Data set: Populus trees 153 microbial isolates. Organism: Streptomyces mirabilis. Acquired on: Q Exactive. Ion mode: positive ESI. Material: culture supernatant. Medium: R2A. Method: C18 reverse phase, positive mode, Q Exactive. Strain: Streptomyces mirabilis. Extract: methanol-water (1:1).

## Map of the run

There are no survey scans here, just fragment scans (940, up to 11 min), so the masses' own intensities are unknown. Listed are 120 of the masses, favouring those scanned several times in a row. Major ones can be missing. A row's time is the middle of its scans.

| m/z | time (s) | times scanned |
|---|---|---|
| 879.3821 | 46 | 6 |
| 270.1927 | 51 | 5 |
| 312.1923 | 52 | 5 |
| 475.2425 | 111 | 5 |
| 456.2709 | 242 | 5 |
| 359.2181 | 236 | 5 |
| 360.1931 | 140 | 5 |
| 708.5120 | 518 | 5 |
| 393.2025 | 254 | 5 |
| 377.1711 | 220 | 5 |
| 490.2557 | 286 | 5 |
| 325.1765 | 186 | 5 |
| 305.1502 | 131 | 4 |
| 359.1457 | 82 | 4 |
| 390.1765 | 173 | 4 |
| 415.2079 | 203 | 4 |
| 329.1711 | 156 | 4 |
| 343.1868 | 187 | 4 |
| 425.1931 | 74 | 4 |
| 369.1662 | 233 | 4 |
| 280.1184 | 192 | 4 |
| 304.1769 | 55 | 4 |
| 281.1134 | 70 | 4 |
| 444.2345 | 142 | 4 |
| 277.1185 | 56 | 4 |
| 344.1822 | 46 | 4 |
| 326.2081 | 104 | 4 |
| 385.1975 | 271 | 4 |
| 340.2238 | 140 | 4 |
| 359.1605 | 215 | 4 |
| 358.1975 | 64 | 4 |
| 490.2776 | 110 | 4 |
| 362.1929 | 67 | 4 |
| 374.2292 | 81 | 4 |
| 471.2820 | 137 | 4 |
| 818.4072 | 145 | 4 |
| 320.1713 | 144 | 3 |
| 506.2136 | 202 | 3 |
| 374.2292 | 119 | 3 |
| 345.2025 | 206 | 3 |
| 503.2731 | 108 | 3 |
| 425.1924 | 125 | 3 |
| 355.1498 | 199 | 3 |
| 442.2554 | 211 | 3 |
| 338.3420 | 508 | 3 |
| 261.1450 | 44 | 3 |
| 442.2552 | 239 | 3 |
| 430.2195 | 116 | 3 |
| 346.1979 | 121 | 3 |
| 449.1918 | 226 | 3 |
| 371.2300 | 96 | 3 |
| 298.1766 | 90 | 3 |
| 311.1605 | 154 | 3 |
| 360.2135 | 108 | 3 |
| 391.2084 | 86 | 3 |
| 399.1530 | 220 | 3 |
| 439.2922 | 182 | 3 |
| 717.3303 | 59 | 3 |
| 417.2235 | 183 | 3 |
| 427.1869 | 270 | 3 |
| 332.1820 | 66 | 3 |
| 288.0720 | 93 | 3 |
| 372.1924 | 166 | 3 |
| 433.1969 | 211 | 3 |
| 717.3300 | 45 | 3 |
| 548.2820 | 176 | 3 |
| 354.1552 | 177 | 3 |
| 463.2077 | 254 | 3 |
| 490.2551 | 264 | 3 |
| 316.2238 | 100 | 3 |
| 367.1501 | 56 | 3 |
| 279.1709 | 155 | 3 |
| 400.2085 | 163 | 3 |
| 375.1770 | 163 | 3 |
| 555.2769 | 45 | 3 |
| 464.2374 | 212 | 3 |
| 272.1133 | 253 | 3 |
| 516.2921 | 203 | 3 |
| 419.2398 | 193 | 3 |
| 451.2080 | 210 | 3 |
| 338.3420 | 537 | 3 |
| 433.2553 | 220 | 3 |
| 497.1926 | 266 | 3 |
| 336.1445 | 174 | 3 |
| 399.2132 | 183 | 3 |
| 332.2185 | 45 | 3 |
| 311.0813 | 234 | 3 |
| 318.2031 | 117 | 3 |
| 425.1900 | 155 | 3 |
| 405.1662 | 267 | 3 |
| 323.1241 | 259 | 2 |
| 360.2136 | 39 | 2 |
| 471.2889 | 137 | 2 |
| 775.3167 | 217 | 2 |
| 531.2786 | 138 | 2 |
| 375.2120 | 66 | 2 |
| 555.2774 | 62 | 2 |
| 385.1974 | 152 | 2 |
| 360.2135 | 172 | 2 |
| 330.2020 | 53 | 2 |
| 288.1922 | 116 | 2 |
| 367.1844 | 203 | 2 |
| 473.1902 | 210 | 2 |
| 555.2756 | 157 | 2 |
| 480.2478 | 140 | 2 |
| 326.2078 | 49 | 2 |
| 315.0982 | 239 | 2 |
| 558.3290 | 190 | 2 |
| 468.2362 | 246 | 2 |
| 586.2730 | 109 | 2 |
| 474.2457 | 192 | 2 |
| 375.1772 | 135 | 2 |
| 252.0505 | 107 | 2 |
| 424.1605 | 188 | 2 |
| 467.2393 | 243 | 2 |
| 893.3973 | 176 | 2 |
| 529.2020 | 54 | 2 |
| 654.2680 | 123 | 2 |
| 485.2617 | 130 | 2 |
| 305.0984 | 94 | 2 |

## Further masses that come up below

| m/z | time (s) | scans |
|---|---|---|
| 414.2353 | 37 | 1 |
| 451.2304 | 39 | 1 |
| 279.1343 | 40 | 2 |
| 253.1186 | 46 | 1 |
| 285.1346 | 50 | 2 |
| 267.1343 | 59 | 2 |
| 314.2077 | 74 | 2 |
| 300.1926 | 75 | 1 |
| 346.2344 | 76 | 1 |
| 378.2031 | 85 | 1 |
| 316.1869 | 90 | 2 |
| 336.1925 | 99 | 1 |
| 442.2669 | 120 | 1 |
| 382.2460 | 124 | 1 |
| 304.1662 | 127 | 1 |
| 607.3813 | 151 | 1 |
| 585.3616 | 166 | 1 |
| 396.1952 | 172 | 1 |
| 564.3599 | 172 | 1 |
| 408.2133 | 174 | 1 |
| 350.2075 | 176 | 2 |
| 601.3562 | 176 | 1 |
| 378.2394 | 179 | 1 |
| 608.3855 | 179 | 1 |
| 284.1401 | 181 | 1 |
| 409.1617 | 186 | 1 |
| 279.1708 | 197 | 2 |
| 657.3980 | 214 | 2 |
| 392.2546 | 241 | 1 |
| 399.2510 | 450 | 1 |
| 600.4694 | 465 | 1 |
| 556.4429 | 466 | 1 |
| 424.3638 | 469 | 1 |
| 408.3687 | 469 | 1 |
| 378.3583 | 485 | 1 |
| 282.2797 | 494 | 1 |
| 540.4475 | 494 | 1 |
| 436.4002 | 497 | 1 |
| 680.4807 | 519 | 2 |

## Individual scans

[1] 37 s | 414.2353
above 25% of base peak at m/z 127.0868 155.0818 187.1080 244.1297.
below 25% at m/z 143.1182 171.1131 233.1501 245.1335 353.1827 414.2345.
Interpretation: Likely CC(N)C(=O)NC(C(=O)NCC(=O)N1CCCC1C(=O)NC(C)C(=O)O)C(C)C or a close isomer (C18H31N5O6, [M+H]+). Class: Polypeptides.
Fragment ions: 127.0868 C6H11N2O+; 143.1182 C7H15N2O+; 155.0818 C7H11N2O2+; 171.1131 C8H15N2O2+; 187.1080 C8H15N2O3+; 233.1501 C10H21N2O4+; 244.1297 C10H18N3O4+; 353.1827 C16H25N4O5+; 414.2345 C18H32N5O6+ precursor

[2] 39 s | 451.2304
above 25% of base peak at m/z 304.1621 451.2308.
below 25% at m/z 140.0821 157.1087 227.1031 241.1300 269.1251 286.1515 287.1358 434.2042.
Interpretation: Tentatively Arg-Glu-Phe, NC(N)=NCCCC(N)C(=O)NC(CCC(=O)O)C(=O)NC(Cc1ccccc1)C(=O)O or a related isomer (C20H30N6O6, [M+H]+).
Candidates for C20H30N6O6 [M+H]+, with the chance of each: Arg-Glu-Phe, NC(N)=NCCCC(N)C(=O)NC(CCC(=O)O)C(=O)NC(Cc1ccccc1)C(=O)O, p=0.22; something else, p=0.78
Fragment ions: 140.0821 C6H10N3O+; 157.1087 C6H13N4O+; 227.1031 C10H15N2O4+; 241.1300 C10H17N4O3+; 269.1251 C11H17N4O4+; 286.1515 C11H20N5O4+; 287.1358 C11H19N4O5+; 304.1621 C11H22N5O5+; 434.2042 C20H28N5O6+; 451.2308 C20H31N6O6+ precursor

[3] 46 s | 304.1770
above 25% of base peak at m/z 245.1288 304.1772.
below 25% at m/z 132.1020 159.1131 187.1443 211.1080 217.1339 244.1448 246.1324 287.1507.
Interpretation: Tentatively N=C(N)NCCCC1NC(=O)C(Cc2ccccc2)NC1=O or a related isomer (C15H21N5O2, [M+H]+). Class: Carboxylic acids and derivatives.
Fragment ions: 159.1131 C7H15N2O2+; 217.1339 C13H17N2O+; 244.1448 C14H18N3O+; 245.1288 C14H17N2O2+; 287.1507 C15H19N4O2+; 304.1772 C15H22N5O2+ precursor

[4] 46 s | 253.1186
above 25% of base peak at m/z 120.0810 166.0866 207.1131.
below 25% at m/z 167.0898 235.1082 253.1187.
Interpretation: [M+H]+ of C12H16N2O4. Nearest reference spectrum Ser-phe, NC(CO)C(=O)NC(Cc1ccccc1)C(=O)O; the fit is partial, so an isomer is as likely. Class: Organic acids and derivatives > Carboxylic acids and derivatives.
Fragment ions: 166.0866 C9H12NO2+; 207.1131 C11H15N2O2+; 235.1082 C12H15N2O3+; 253.1187 C12H17N2O4+ precursor

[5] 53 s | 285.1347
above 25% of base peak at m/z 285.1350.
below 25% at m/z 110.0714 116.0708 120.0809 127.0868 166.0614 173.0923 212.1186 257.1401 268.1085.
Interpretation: Tentatively CYCLO(-HIS-PHE), O=C1NC(Cc2cnc[nH]2)C(=O)NC1Cc1ccccc1 or a related isomer (C15H16N4O2, [M+H]+). Class: Carboxylic acids and derivatives.
Fragment ions: 110.0714 C5H8N3+; 116.0708 C5H10NO2+; 127.0868 C6H11N2O+; 166.0614 C7H8N3O2+; 212.1186 C13H14N3+; 257.1401 C14H17N4O+; 268.1085 C15H14N3O2+; 285.1350 C15H17N4O2+ precursor

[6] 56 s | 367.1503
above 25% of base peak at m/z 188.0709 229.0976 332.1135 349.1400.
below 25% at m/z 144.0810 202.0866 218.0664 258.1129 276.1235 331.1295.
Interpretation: Likely 1-beta-D-Glucopyranosyl-L-tryptophan, NC(Cc1cn(C2OC(CO)C(O)C(O)C2O)c2ccccc12)C(=O)O or a close isomer (C17H22N2O7, [M+H]+).
Fragment ions: 144.0810 C10H10N+; 188.0709 C11H10NO2+; 202.0866 C12H12NO2+; 218.0664 C8H12NO6+; 229.0976 C13H13N2O2+; 258.1129 C15H16NO3+; 276.1235 C15H18NO4+; 331.1295 C17H19N2O5+; 332.1135 C17H18NO6+; 349.1400 C17H21N2O6+

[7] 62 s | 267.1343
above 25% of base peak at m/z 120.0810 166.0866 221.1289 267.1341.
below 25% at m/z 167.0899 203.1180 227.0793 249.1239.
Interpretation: Likely H-Thr-Phe-OH, CC(O)C(N)C(=O)NC(Cc1ccccc1)C(=O)O or a close isomer (C13H18N2O4, [M+H]+). Class: Carboxylic acids and derivatives.
Fragment ions: 166.0866 C9H12NO2+; 221.1289 C12H17N2O2+; 249.1239 C13H17N2O3+; 267.1341 C13H19N2O4+ precursor

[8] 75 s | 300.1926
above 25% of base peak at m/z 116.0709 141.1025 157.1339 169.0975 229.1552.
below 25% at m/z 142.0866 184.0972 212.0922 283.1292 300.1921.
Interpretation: Tentatively Ala-Pro-Ile, CCC(C)C(NC(=O)C1CCCN1C(=O)C(C)N)C(=O)O or a related isomer (C14H25N3O4, [M+H]+).
Candidates for C14H25N3O4 [M+H]+, with the chance of each: Ala-Pro-Ile, CCC(C)C(NC(=O)C1CCCN1C(=O)C(C)N)C(=O)O, p=0.29; Ala-Ile-Pro, CCC(C)C(NC(=O)C(C)N)C(=O)N1CCCC1C(=O)O, p=0.09; Ala-Pro-Leu, CC(C)CC(NC(=O)C1CCCN1C(=O)C(C)N)C(=O)O, p=0.06; Ala-Leu-Pro, CC(C)CC(NC(=O)C(C)N)C(=O)N1CCCC1C(=O)O, p=0.04; something else, p=0.52
Fragment ions: 116.0709 C5H10NO2+; 141.1025 C7H13N2O+; 142.0866 C7H12NO2+; 157.1339 C8H17N2O+; 169.0975 C8H13N2O2+; 184.0972 C9H14NO3+; 212.0922 C10H14NO4+; 229.1552 C11H21N2O3+; 300.1921 C14H26N3O4+ precursor

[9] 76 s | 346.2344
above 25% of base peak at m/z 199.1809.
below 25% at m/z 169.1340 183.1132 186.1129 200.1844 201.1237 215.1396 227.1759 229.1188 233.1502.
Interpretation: Tentatively Leu-Thr-Ile, CCC(C)C(NC(=O)C(NC(=O)C(N)CC(C)C)C(C)O)C(=O)O or a related isomer (C16H31N3O5, [M+H]+).
Fragment ions: 169.1340 C9H17N2O+; 183.1132 C9H15N2O2+; 186.1129 C9H16NO3+; 199.1809 C11H23N2O+; 201.1237 C9H17N2O3+; 215.1396 C10H19N2O3+; 227.1759 C12H23N2O2+; 229.1188 C10H17N2O4+; 233.1502 C10H21N2O4+

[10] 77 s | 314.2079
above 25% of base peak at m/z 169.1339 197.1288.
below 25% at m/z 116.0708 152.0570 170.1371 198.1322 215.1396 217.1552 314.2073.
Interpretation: Likely Pro-Val-Val, CC(C)C(NC(=O)C(NC(=O)C1CCCN1)C(C)C)C(=O)O or a close isomer (C15H27N3O4, [M+H]+). Class: Polypeptides.
Fragment ions: 169.1339 C9H17N2O+; 197.1288 C10H17N2O2+; 215.1396 C10H19N2O3+; 217.1552 C10H21N2O3+; 314.2073 C15H28N3O4+ precursor

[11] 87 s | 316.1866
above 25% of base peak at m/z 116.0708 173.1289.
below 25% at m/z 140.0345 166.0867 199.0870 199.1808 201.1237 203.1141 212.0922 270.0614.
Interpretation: Tentatively Leu-Ser-Pro, CC(C)CC(N)C(=O)NC(CO)C(=O)N1CCCC1C(=O)O or a related isomer (C14H25N3O5, [M+H]+). Class: Carboxylic acids and derivatives.
Fragment ions: 116.0708 C5H10NO2+; 140.0345 C6H6NO3+; 166.0867 C9H12NO2+; 173.1289 C8H17N2O2+; 199.0870 C12H11N2O+; 199.1808 C11H23N2O+; 201.1237 C9H17N2O3+; 212.0922 C10H14NO4+

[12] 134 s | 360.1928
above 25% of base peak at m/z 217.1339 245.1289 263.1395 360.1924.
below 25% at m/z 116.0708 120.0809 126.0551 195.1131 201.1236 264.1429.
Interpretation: Tentatively Pro-Pro-Phe, O=C(O)C(Cc1ccccc1)NC(=O)C1CCCN1C(=O)C1CCCN1 or a related isomer (C19H25N3O4, [M+H]+). Class: Polypeptides.
Fragment ions: 116.0708 C5H10NO2+; 126.0551 C6H8NO2+; 195.1131 C10H15N2O2+; 201.1236 C9H17N2O3+; 217.1339 C13H17N2O+; 245.1289 C14H17N2O2+; 263.1395 C14H19N2O3+; 360.1924 C19H26N3O4+ precursor

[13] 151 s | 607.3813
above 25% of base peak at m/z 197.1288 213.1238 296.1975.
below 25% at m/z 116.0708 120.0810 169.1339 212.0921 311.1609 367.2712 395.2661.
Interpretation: Tentatively CC(C)C(NC(=O)C1CCCN1)C(=O)NC(C(=O)NC(C(=O)N1CCCC1C(=O)N1CCCC1C(=O)O)C(C)C)C(C)C or a related isomer (C30H50N6O7, [M+H]+). Class: Polypeptides.
Fragment ions: 116.0708 C5H10NO2+; 169.1339 C9H17N2O+; 197.1288 C10H17N2O2+; 212.0921 C10H14NO4+; 213.1238 C10H17N2O3+; 296.1975 C15H26N3O3+; 367.2712 C19H35N4O3+; 395.2661 C20H35N4O4+

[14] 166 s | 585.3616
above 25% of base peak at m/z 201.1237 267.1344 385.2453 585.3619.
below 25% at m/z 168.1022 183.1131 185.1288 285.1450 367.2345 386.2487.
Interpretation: [M+H]+, C27H48N6O8, O=C1CCC(=O)NCCCCCN(O)C(=O)CCC(=O)NCCCCCN(O)C(=O)CCC(=O)NCCCCCN1, dehydroxynocardamine [level 2]. Compound class: Phenylpropanoids and polyketides / Macrolactams.
Fragment ions: 168.1022 C9H14NO2+; 183.1131 C9H15N2O2+; 185.1288 C9H17N2O2+; 201.1237 C9H17N2O3+; 367.2345 C18H31N4O4+; 385.2453 C18H33N4O5+; 585.3619 C27H49N6O8+ precursor

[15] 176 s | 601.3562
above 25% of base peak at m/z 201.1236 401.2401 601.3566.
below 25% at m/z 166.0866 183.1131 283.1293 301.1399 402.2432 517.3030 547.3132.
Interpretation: Level 3: C27H48N6O9 | [M+H]+ | deferrioxamine E or isomer | O=C1CCC(=O)N(O)CCCCCNC(=O)CCC(=O)N(O)CCCCCNC(=O)CCC(=O)N(O)CCCCCN1. (Macrolactams).
Fragment ions: 166.0866 C9H12NO2+; 183.1131 C9H15N2O2+; 201.1236 C9H17N2O3+; 401.2401 C18H33N4O6+; 601.3566 C27H49N6O9+ precursor

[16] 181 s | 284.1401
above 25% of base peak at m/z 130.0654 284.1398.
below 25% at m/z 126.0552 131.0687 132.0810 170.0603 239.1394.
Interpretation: [M+H]+ of cyclo(L-Trp-L-Pro) (C16H17N3O2); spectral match. O=C1NC(Cc2c[nH]c3ccccc23)C(=O)N2CCCC12.
Fragment ions: 130.0654 C9H8N+ indolylmethyl (quinolinium); 132.0810 C9H10N+ (*Cc1c[nH]c2ccccc12); 170.0603 C11H8NO+; 284.1398 C16H18N3O2+ precursor

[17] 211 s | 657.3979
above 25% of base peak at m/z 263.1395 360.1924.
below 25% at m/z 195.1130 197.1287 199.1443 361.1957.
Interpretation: Likely CC(C)C(N)C(=O)NC(C(=O)NC(C(=O)N1CCCC1C(=O)N1CCCC1C(=O)NC(Cc1ccccc1)C(=O)O)C(C)C)C(C)C or a close isomer (C34H52N6O7, [M+H]+). Class: Polypeptides.
Fragment ions: 197.1287 C10H17N2O2+; 199.1443 C10H19N2O2+; 263.1395 C14H19N2O3+; 360.1924 C19H26N3O4+

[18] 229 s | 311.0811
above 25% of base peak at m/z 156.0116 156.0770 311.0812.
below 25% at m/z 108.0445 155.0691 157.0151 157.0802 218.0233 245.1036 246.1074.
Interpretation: [M+H]+, C12H14N4O4S, COc1cc(NS(=O)(=O)c2ccc(N)cc2)nc(OC)n1, Sulfadimethoxine [level 2].
Fragment ions: 108.0445 C6H6NO+; 156.0116 C6H6NO2S+ (*S(=O)(=O)c1ccc(N)cc1); 156.0770 C6H10N3O2+ (*Nc1cc(OC)nc(OC)n1); 218.0233 C6H8N3O4S+ (*S(=O)(=O)Nc1cc(OC)nc(OC)n1); 245.1036 C12H13N4O2+; 311.0812 C12H15N4O4S+ precursor

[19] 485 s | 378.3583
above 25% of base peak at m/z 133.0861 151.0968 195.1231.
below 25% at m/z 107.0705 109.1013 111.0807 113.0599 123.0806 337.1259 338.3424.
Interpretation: Tentatively 2-[2-(2-pentadecoxyethoxy)ethoxy]ethanol, CCCCCCCCCCCCCCCOCCOCCOCCO or a related isomer (C21H44O4, [M+NH4]+).
Fragment ions: 107.0705 C4H11O3+; 109.1013 C8H13+; 111.0807 C7H11O+; 113.0599 C6H9O2+; 123.0806 C8H11O+; 151.0968 C6H15O4+

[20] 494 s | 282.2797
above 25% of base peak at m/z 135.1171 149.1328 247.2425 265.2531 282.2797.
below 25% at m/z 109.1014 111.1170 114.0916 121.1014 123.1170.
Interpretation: Tentatively the lipid FA 18:1 amide (C18H35NO, [M+H]+).
Fragment ions: 109.1014 C8H13+; 111.1170 C8H15+; 114.0916 C6H12NO+; 121.1014 C9H13+; 123.1170 C9H15+; 135.1171 C10H15+; 149.1328 C11H17+; 247.2425 C18H31+; 265.2531 C18H33O+; 282.2797 C18H36NO+ precursor

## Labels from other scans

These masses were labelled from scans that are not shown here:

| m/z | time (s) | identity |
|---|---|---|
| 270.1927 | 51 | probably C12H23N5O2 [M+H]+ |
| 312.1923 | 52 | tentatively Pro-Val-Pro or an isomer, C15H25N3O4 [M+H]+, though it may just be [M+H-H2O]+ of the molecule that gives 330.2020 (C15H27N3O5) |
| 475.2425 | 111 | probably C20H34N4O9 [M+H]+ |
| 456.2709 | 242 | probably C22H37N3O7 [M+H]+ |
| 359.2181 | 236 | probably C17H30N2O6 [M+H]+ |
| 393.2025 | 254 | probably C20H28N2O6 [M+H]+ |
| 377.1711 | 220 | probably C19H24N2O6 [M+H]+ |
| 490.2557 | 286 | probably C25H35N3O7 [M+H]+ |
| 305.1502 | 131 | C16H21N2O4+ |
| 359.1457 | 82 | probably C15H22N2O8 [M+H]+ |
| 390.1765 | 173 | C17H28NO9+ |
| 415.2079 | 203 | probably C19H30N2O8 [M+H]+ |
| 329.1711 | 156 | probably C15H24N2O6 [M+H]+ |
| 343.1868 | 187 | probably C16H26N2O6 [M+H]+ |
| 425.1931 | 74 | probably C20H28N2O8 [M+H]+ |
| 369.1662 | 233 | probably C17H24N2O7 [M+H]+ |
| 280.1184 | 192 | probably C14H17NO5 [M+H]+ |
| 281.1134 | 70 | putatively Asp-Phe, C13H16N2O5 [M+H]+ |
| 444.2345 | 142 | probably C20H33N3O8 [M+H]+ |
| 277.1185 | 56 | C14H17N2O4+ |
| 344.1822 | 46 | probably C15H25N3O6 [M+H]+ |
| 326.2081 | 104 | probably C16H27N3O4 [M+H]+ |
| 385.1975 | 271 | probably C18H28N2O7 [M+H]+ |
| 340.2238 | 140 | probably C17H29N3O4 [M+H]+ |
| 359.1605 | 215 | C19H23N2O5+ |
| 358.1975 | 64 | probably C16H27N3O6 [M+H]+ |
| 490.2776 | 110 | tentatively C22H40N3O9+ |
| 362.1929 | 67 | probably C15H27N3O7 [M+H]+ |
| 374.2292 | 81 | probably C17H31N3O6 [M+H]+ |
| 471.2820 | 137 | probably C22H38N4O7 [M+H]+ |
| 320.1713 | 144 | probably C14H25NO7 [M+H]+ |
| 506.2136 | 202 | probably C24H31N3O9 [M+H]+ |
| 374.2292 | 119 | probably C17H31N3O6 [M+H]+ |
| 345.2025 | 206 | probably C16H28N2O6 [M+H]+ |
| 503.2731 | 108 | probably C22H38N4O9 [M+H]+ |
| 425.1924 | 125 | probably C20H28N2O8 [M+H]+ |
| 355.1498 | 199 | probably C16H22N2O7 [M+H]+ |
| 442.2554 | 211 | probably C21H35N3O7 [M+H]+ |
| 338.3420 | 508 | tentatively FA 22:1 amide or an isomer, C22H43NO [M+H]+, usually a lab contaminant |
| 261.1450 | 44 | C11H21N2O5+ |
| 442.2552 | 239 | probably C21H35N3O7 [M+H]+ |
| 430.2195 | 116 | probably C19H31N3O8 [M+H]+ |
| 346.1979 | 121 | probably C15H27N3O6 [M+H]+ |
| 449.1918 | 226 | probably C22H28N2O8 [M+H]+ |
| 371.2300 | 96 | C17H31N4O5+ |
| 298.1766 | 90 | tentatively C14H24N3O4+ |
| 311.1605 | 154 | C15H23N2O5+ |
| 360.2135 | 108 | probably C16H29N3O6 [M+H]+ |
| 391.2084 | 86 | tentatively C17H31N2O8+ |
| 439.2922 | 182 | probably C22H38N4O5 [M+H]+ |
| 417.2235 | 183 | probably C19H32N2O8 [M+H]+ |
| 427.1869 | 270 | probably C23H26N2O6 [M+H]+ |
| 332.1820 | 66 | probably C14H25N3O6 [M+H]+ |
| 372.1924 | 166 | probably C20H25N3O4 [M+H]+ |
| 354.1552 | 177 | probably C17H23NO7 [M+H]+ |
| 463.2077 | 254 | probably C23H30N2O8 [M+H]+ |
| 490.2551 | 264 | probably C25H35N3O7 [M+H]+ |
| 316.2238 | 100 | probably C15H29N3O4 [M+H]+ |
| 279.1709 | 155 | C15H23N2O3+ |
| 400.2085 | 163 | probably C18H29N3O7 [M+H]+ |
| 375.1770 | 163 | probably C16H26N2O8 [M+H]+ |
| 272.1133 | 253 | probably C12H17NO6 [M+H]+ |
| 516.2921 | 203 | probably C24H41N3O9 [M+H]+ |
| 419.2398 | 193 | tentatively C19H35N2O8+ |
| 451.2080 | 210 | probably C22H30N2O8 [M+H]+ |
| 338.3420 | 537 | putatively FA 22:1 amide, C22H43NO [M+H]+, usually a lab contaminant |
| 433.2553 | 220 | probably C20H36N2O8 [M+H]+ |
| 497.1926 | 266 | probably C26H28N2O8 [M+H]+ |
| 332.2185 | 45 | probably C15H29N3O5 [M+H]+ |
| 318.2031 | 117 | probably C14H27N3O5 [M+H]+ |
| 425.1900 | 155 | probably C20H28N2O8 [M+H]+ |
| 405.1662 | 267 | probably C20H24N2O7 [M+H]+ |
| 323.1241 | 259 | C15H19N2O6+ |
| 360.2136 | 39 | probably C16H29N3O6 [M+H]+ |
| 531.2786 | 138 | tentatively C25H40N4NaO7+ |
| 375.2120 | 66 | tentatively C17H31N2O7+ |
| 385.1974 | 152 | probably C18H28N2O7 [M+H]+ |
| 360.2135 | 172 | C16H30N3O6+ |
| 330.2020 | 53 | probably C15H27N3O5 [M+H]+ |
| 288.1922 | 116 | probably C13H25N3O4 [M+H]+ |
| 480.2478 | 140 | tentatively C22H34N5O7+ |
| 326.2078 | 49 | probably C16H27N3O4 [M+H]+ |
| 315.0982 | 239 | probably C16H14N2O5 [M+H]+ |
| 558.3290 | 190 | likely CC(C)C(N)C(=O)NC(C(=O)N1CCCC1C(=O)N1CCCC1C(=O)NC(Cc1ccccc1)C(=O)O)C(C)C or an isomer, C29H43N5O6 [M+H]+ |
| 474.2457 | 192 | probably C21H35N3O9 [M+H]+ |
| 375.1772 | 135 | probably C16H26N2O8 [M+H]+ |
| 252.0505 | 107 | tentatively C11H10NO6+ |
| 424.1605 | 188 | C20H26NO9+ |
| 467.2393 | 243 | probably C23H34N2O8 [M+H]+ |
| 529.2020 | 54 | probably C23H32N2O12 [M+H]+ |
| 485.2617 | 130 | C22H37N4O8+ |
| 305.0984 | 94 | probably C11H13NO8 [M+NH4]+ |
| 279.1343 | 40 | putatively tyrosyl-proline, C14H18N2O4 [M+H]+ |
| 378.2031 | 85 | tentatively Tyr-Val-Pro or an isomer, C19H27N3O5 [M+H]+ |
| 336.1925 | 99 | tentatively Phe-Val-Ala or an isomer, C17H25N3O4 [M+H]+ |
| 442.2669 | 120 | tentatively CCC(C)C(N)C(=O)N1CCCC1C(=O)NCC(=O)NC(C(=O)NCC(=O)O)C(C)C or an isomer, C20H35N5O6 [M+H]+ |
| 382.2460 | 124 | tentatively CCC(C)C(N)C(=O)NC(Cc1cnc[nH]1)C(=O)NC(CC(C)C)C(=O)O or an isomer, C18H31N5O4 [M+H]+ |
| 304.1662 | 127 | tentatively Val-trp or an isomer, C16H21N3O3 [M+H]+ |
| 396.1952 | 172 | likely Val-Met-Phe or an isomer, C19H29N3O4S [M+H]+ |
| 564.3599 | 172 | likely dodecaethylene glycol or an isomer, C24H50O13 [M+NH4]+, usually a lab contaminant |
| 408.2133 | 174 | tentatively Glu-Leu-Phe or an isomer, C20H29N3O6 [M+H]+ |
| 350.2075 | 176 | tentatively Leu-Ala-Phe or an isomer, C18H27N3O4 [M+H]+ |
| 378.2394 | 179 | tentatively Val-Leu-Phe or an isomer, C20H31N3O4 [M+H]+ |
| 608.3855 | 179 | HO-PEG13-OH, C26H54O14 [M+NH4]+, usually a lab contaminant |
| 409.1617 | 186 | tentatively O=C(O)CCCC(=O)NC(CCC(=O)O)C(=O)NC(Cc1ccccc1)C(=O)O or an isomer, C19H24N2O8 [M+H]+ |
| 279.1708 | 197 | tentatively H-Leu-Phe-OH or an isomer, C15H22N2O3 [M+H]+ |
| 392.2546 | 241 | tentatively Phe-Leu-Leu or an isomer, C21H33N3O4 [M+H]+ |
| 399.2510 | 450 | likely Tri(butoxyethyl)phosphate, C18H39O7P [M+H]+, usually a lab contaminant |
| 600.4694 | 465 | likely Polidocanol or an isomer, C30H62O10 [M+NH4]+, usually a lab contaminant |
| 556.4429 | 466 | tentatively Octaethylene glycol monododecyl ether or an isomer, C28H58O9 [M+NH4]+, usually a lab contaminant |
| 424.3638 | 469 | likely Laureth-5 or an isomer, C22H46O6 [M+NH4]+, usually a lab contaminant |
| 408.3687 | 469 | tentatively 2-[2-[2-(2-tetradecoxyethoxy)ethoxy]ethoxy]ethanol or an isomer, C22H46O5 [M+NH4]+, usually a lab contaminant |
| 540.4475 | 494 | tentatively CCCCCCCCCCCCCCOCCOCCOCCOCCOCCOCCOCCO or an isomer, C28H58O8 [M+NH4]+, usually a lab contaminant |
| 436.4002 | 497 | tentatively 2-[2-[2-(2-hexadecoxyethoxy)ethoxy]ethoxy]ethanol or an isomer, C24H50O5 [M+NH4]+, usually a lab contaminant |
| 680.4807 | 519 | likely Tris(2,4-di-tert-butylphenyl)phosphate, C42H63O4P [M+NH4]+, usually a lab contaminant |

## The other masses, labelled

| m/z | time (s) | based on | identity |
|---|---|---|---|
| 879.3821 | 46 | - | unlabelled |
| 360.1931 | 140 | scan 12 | tentatively Pro-Pro-Phe or an isomer, C19H25N3O4 [M+H]+ |
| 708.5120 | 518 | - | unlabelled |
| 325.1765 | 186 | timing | probably [M+H-H2O]+ of the molecule that gives 343.1868 (C16H26N2O6) |
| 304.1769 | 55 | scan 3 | tentatively N=C(N)NCCCC1NC(=O)C(Cc2ccccc2)NC1=O or an isomer, C15H21N5O2 [M+H]+ |
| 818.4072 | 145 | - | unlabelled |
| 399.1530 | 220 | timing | probably [M+Na]+ of the molecule that gives 377.1711 (C19H24N2O6) |
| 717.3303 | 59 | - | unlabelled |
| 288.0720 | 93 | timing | probably [M+H]+ of the molecule that gives 305.0984 (C11H13NO8) |
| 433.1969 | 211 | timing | probably [M+H-H2O]+ of the molecule that gives 451.2080 (C22H30N2O8) |
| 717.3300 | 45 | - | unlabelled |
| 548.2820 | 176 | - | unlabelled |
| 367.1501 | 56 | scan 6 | likely 1-beta-D-Glucopyranosyl-L-tryptophan or an isomer, C17H22N2O7 [M+H]+ |
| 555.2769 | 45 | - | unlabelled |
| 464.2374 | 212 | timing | probably [M+Na]+ of the molecule that gives 442.2554 (C21H35N3O7) |
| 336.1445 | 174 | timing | probably [M+H-H2O]+ of the molecule that gives 354.1552 (C17H23NO7) |
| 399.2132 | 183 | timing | probably [M+H-H2O]+ of the molecule that gives 417.2235 (C19H32N2O8) |
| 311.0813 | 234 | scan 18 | putatively Sulfadimethoxine, C12H14N4O4S [M+H]+, often an added standard |
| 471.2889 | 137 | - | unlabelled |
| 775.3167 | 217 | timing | probably [2M+Na]+ of the molecule that gives 377.1711 (C19H24N2O6) |
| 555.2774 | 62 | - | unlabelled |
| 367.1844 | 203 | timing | probably [M+Na]+ of the molecule that gives 345.2025 (C16H28N2O6) |
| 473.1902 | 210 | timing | probably [M+Na]+ of the molecule that gives 451.2080 (C22H30N2O8) |
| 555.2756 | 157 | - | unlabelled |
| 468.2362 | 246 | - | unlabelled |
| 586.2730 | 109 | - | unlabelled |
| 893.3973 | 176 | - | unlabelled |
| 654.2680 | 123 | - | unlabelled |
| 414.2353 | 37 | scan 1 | likely CC(N)C(=O)NC(C(=O)NCC(=O)N1CCCC1C(=O)NC(C)C(=O)O)C(C)C or an isomer, C18H31N5O6 [M+H]+ |
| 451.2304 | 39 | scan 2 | tentatively Arg-Glu-Phe or an isomer, C20H30N6O6 [M+H]+ |
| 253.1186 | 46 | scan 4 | tentatively Ser-phe or an isomer, C12H16N2O4 [M+H]+ |
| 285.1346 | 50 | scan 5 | tentatively CYCLO(-HIS-PHE) or an isomer, C15H16N4O2 [M+H]+ |
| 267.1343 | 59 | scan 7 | likely H-Thr-Phe-OH or an isomer, C13H18N2O4 [M+H]+ |
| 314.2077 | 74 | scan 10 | likely Pro-Val-Val or an isomer, C15H27N3O4 [M+H]+ |
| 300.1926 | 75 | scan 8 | tentatively Ala-Pro-Ile or an isomer, C14H25N3O4 [M+H]+ |
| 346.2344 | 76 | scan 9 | tentatively Leu-Thr-Ile or an isomer, C16H31N3O5 [M+H]+ |
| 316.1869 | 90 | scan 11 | tentatively Leu-Ser-Pro or an isomer, C14H25N3O5 [M+H]+ |
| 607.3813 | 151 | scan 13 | tentatively CC(C)C(NC(=O)C1CCCN1)C(=O)NC(C(=O)NC(C(=O)N1CCCC1C(=O)N1CCCC1C(=O)O)C(C)C)C(C)C or an isomer, C30H50N6O7 [M+H]+ |
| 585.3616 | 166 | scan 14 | putatively dehydroxynocardamine, C27H48N6O8 [M+H]+ |
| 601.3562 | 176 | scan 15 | tentatively deferrioxamine E or an isomer, C27H48N6O9 [M+H]+ |
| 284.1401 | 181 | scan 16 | putatively cyclo(L-Trp-L-Pro), C16H17N3O2 [M+H]+ |
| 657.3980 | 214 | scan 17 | likely CC(C)C(N)C(=O)NC(C(=O)NC(C(=O)N1CCCC1C(=O)N1CCCC1C(=O)NC(Cc1ccccc1)C(=O)O)C(C)C)C(C)C or an isomer, C34H52N6O7 [M+H]+ |
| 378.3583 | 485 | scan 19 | tentatively 2-[2-(2-pentadecoxyethoxy)ethoxy]ethanol or an isomer, C21H44O4 [M+NH4]+, usually a lab contaminant |
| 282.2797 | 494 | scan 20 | tentatively FA 18:1 amide, C18H35NO [M+H]+, usually a lab contaminant |

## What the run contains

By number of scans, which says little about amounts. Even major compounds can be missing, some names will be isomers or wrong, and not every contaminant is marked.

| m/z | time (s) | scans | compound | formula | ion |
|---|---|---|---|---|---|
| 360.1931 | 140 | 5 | tentatively Pro-Pro-Phe or an isomer | C19H25N3O4 | [M+H]+ |
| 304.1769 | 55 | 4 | tentatively N=C(N)NCCCC1NC(=O)C(Cc2ccccc2)NC1=O or an isomer | C15H21N5O2 | [M+H]+ |
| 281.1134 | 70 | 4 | putatively Asp-Phe | C13H16N2O5 | [M+H]+ |
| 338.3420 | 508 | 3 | tentatively FA 22:1 amide or an isomer, usually a lab contaminant | C22H43NO | [M+H]+ |
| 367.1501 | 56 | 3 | likely 1-beta-D-Glucopyranosyl-L-tryptophan or an isomer | C17H22N2O7 | [M+H]+ |
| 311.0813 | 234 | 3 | putatively Sulfadimethoxine, often an added standard | C12H14N4O4S | [M+H]+ |
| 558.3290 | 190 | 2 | likely CC(C)C(N)C(=O)NC(C(=O)N1CCCC1C(=O)N1CCCC1C(=O)NC(Cc1ccccc1)C(=O)O)C(C)C or an isomer | C29H43N5O6 | [M+H]+ |
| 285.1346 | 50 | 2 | tentatively CYCLO(-HIS-PHE) or an isomer | C15H16N4O2 | [M+H]+ |
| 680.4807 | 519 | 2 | likely Tris(2,4-di-tert-butylphenyl)phosphate, usually a lab contaminant | C42H63O4P | [M+NH4]+ |
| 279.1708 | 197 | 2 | tentatively H-Leu-Phe-OH or an isomer | C15H22N2O3 | [M+H]+ |
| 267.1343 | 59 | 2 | likely H-Thr-Phe-OH or an isomer | C13H18N2O4 | [M+H]+ |
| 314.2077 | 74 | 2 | likely Pro-Val-Val or an isomer | C15H27N3O4 | [M+H]+ |
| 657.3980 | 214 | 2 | likely CC(C)C(N)C(=O)NC(C(=O)NC(C(=O)N1CCCC1C(=O)N1CCCC1C(=O)NC(Cc1ccccc1)C(=O)O)C(C)C)C(C)C or an isomer | C34H52N6O7 | [M+H]+ |
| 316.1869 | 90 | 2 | tentatively Leu-Ser-Pro or an isomer | C14H25N3O5 | [M+H]+ |
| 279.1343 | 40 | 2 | putatively tyrosyl-proline | C14H18N2O4 | [M+H]+ |
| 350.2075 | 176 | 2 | tentatively Leu-Ala-Phe or an isomer | C18H27N3O4 | [M+H]+ |
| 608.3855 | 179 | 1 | HO-PEG13-OH, usually a lab contaminant | C26H54O14 | [M+NH4]+ |
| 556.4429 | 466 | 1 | tentatively Octaethylene glycol monododecyl ether or an isomer, usually a lab contaminant | C28H58O9 | [M+NH4]+ |
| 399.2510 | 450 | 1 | likely Tri(butoxyethyl)phosphate, usually a lab contaminant | C18H39O7P | [M+H]+ |
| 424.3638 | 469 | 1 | likely Laureth-5 or an isomer, usually a lab contaminant | C22H46O6 | [M+NH4]+ |
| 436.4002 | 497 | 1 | tentatively 2-[2-[2-(2-hexadecoxyethoxy)ethoxy]ethoxy]ethanol or an isomer, usually a lab contaminant | C24H50O5 | [M+NH4]+ |
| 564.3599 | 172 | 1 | likely dodecaethylene glycol or an isomer, usually a lab contaminant | C24H50O13 | [M+NH4]+ |
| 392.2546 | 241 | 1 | tentatively Phe-Leu-Leu or an isomer | C21H33N3O4 | [M+H]+ |
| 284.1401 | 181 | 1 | putatively cyclo(L-Trp-L-Pro) | C16H17N3O2 | [M+H]+ |
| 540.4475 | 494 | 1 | tentatively CCCCCCCCCCCCCCOCCOCCOCCOCCOCCOCCOCCO or an isomer, usually a lab contaminant | C28H58O8 | [M+NH4]+ |
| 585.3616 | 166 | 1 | putatively dehydroxynocardamine | C27H48N6O8 | [M+H]+ |
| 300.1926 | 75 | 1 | tentatively Ala-Pro-Ile or an isomer | C14H25N3O4 | [M+H]+ |
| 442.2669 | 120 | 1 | tentatively CCC(C)C(N)C(=O)N1CCCC1C(=O)NCC(=O)NC(C(=O)NCC(=O)O)C(C)C or an isomer | C20H35N5O6 | [M+H]+ |
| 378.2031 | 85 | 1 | tentatively Tyr-Val-Pro or an isomer | C19H27N3O5 | [M+H]+ |
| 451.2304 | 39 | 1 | tentatively Arg-Glu-Phe or an isomer | C20H30N6O6 | [M+H]+ |
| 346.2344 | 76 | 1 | tentatively Leu-Thr-Ile or an isomer | C16H31N3O5 | [M+H]+ |
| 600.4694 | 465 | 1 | likely Polidocanol or an isomer, usually a lab contaminant | C30H62O10 | [M+NH4]+ |
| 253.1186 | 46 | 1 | tentatively Ser-phe or an isomer | C12H16N2O4 | [M+H]+ |
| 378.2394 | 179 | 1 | tentatively Val-Leu-Phe or an isomer | C20H31N3O4 | [M+H]+ |
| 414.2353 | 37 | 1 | likely CC(N)C(=O)NC(C(=O)NCC(=O)N1CCCC1C(=O)NC(C)C(=O)O)C(C)C or an isomer | C18H31N5O6 | [M+H]+ |
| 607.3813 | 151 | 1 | tentatively CC(C)C(NC(=O)C1CCCN1)C(=O)NC(C(=O)NC(C(=O)N1CCCC1C(=O)N1CCCC1C(=O)O)C(C)C)C(C)C or an isomer | C30H50N6O7 | [M+H]+ |
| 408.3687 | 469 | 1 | tentatively 2-[2-[2-(2-tetradecoxyethoxy)ethoxy]ethoxy]ethanol or an isomer, usually a lab contaminant | C22H46O5 | [M+NH4]+ |
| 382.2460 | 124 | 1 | tentatively CCC(C)C(N)C(=O)NC(Cc1cnc[nH]1)C(=O)NC(CC(C)C)C(=O)O or an isomer | C18H31N5O4 | [M+H]+ |
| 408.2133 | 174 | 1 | tentatively Glu-Leu-Phe or an isomer | C20H29N3O6 | [M+H]+ |
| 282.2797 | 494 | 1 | tentatively FA 18:1 amide, usually a lab contaminant | C18H35NO | [M+H]+ |
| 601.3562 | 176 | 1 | tentatively deferrioxamine E or an isomer | C27H48N6O9 | [M+H]+ |
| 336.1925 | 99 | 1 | tentatively Phe-Val-Ala or an isomer | C17H25N3O4 | [M+H]+ |
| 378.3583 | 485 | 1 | tentatively 2-[2-(2-pentadecoxyethoxy)ethoxy]ethanol or an isomer, usually a lab contaminant | C21H44O4 | [M+NH4]+ |
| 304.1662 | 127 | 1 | tentatively Val-trp or an isomer | C16H21N3O3 | [M+H]+ |
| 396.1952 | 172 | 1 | likely Val-Met-Phe or an isomer | C19H29N3O4S | [M+H]+ |
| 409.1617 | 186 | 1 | tentatively O=C(O)CCCC(=O)NC(CCC(=O)O)C(=O)NC(Cc1ccccc1)C(=O)O or an isomer | C19H24N2O8 | [M+H]+ |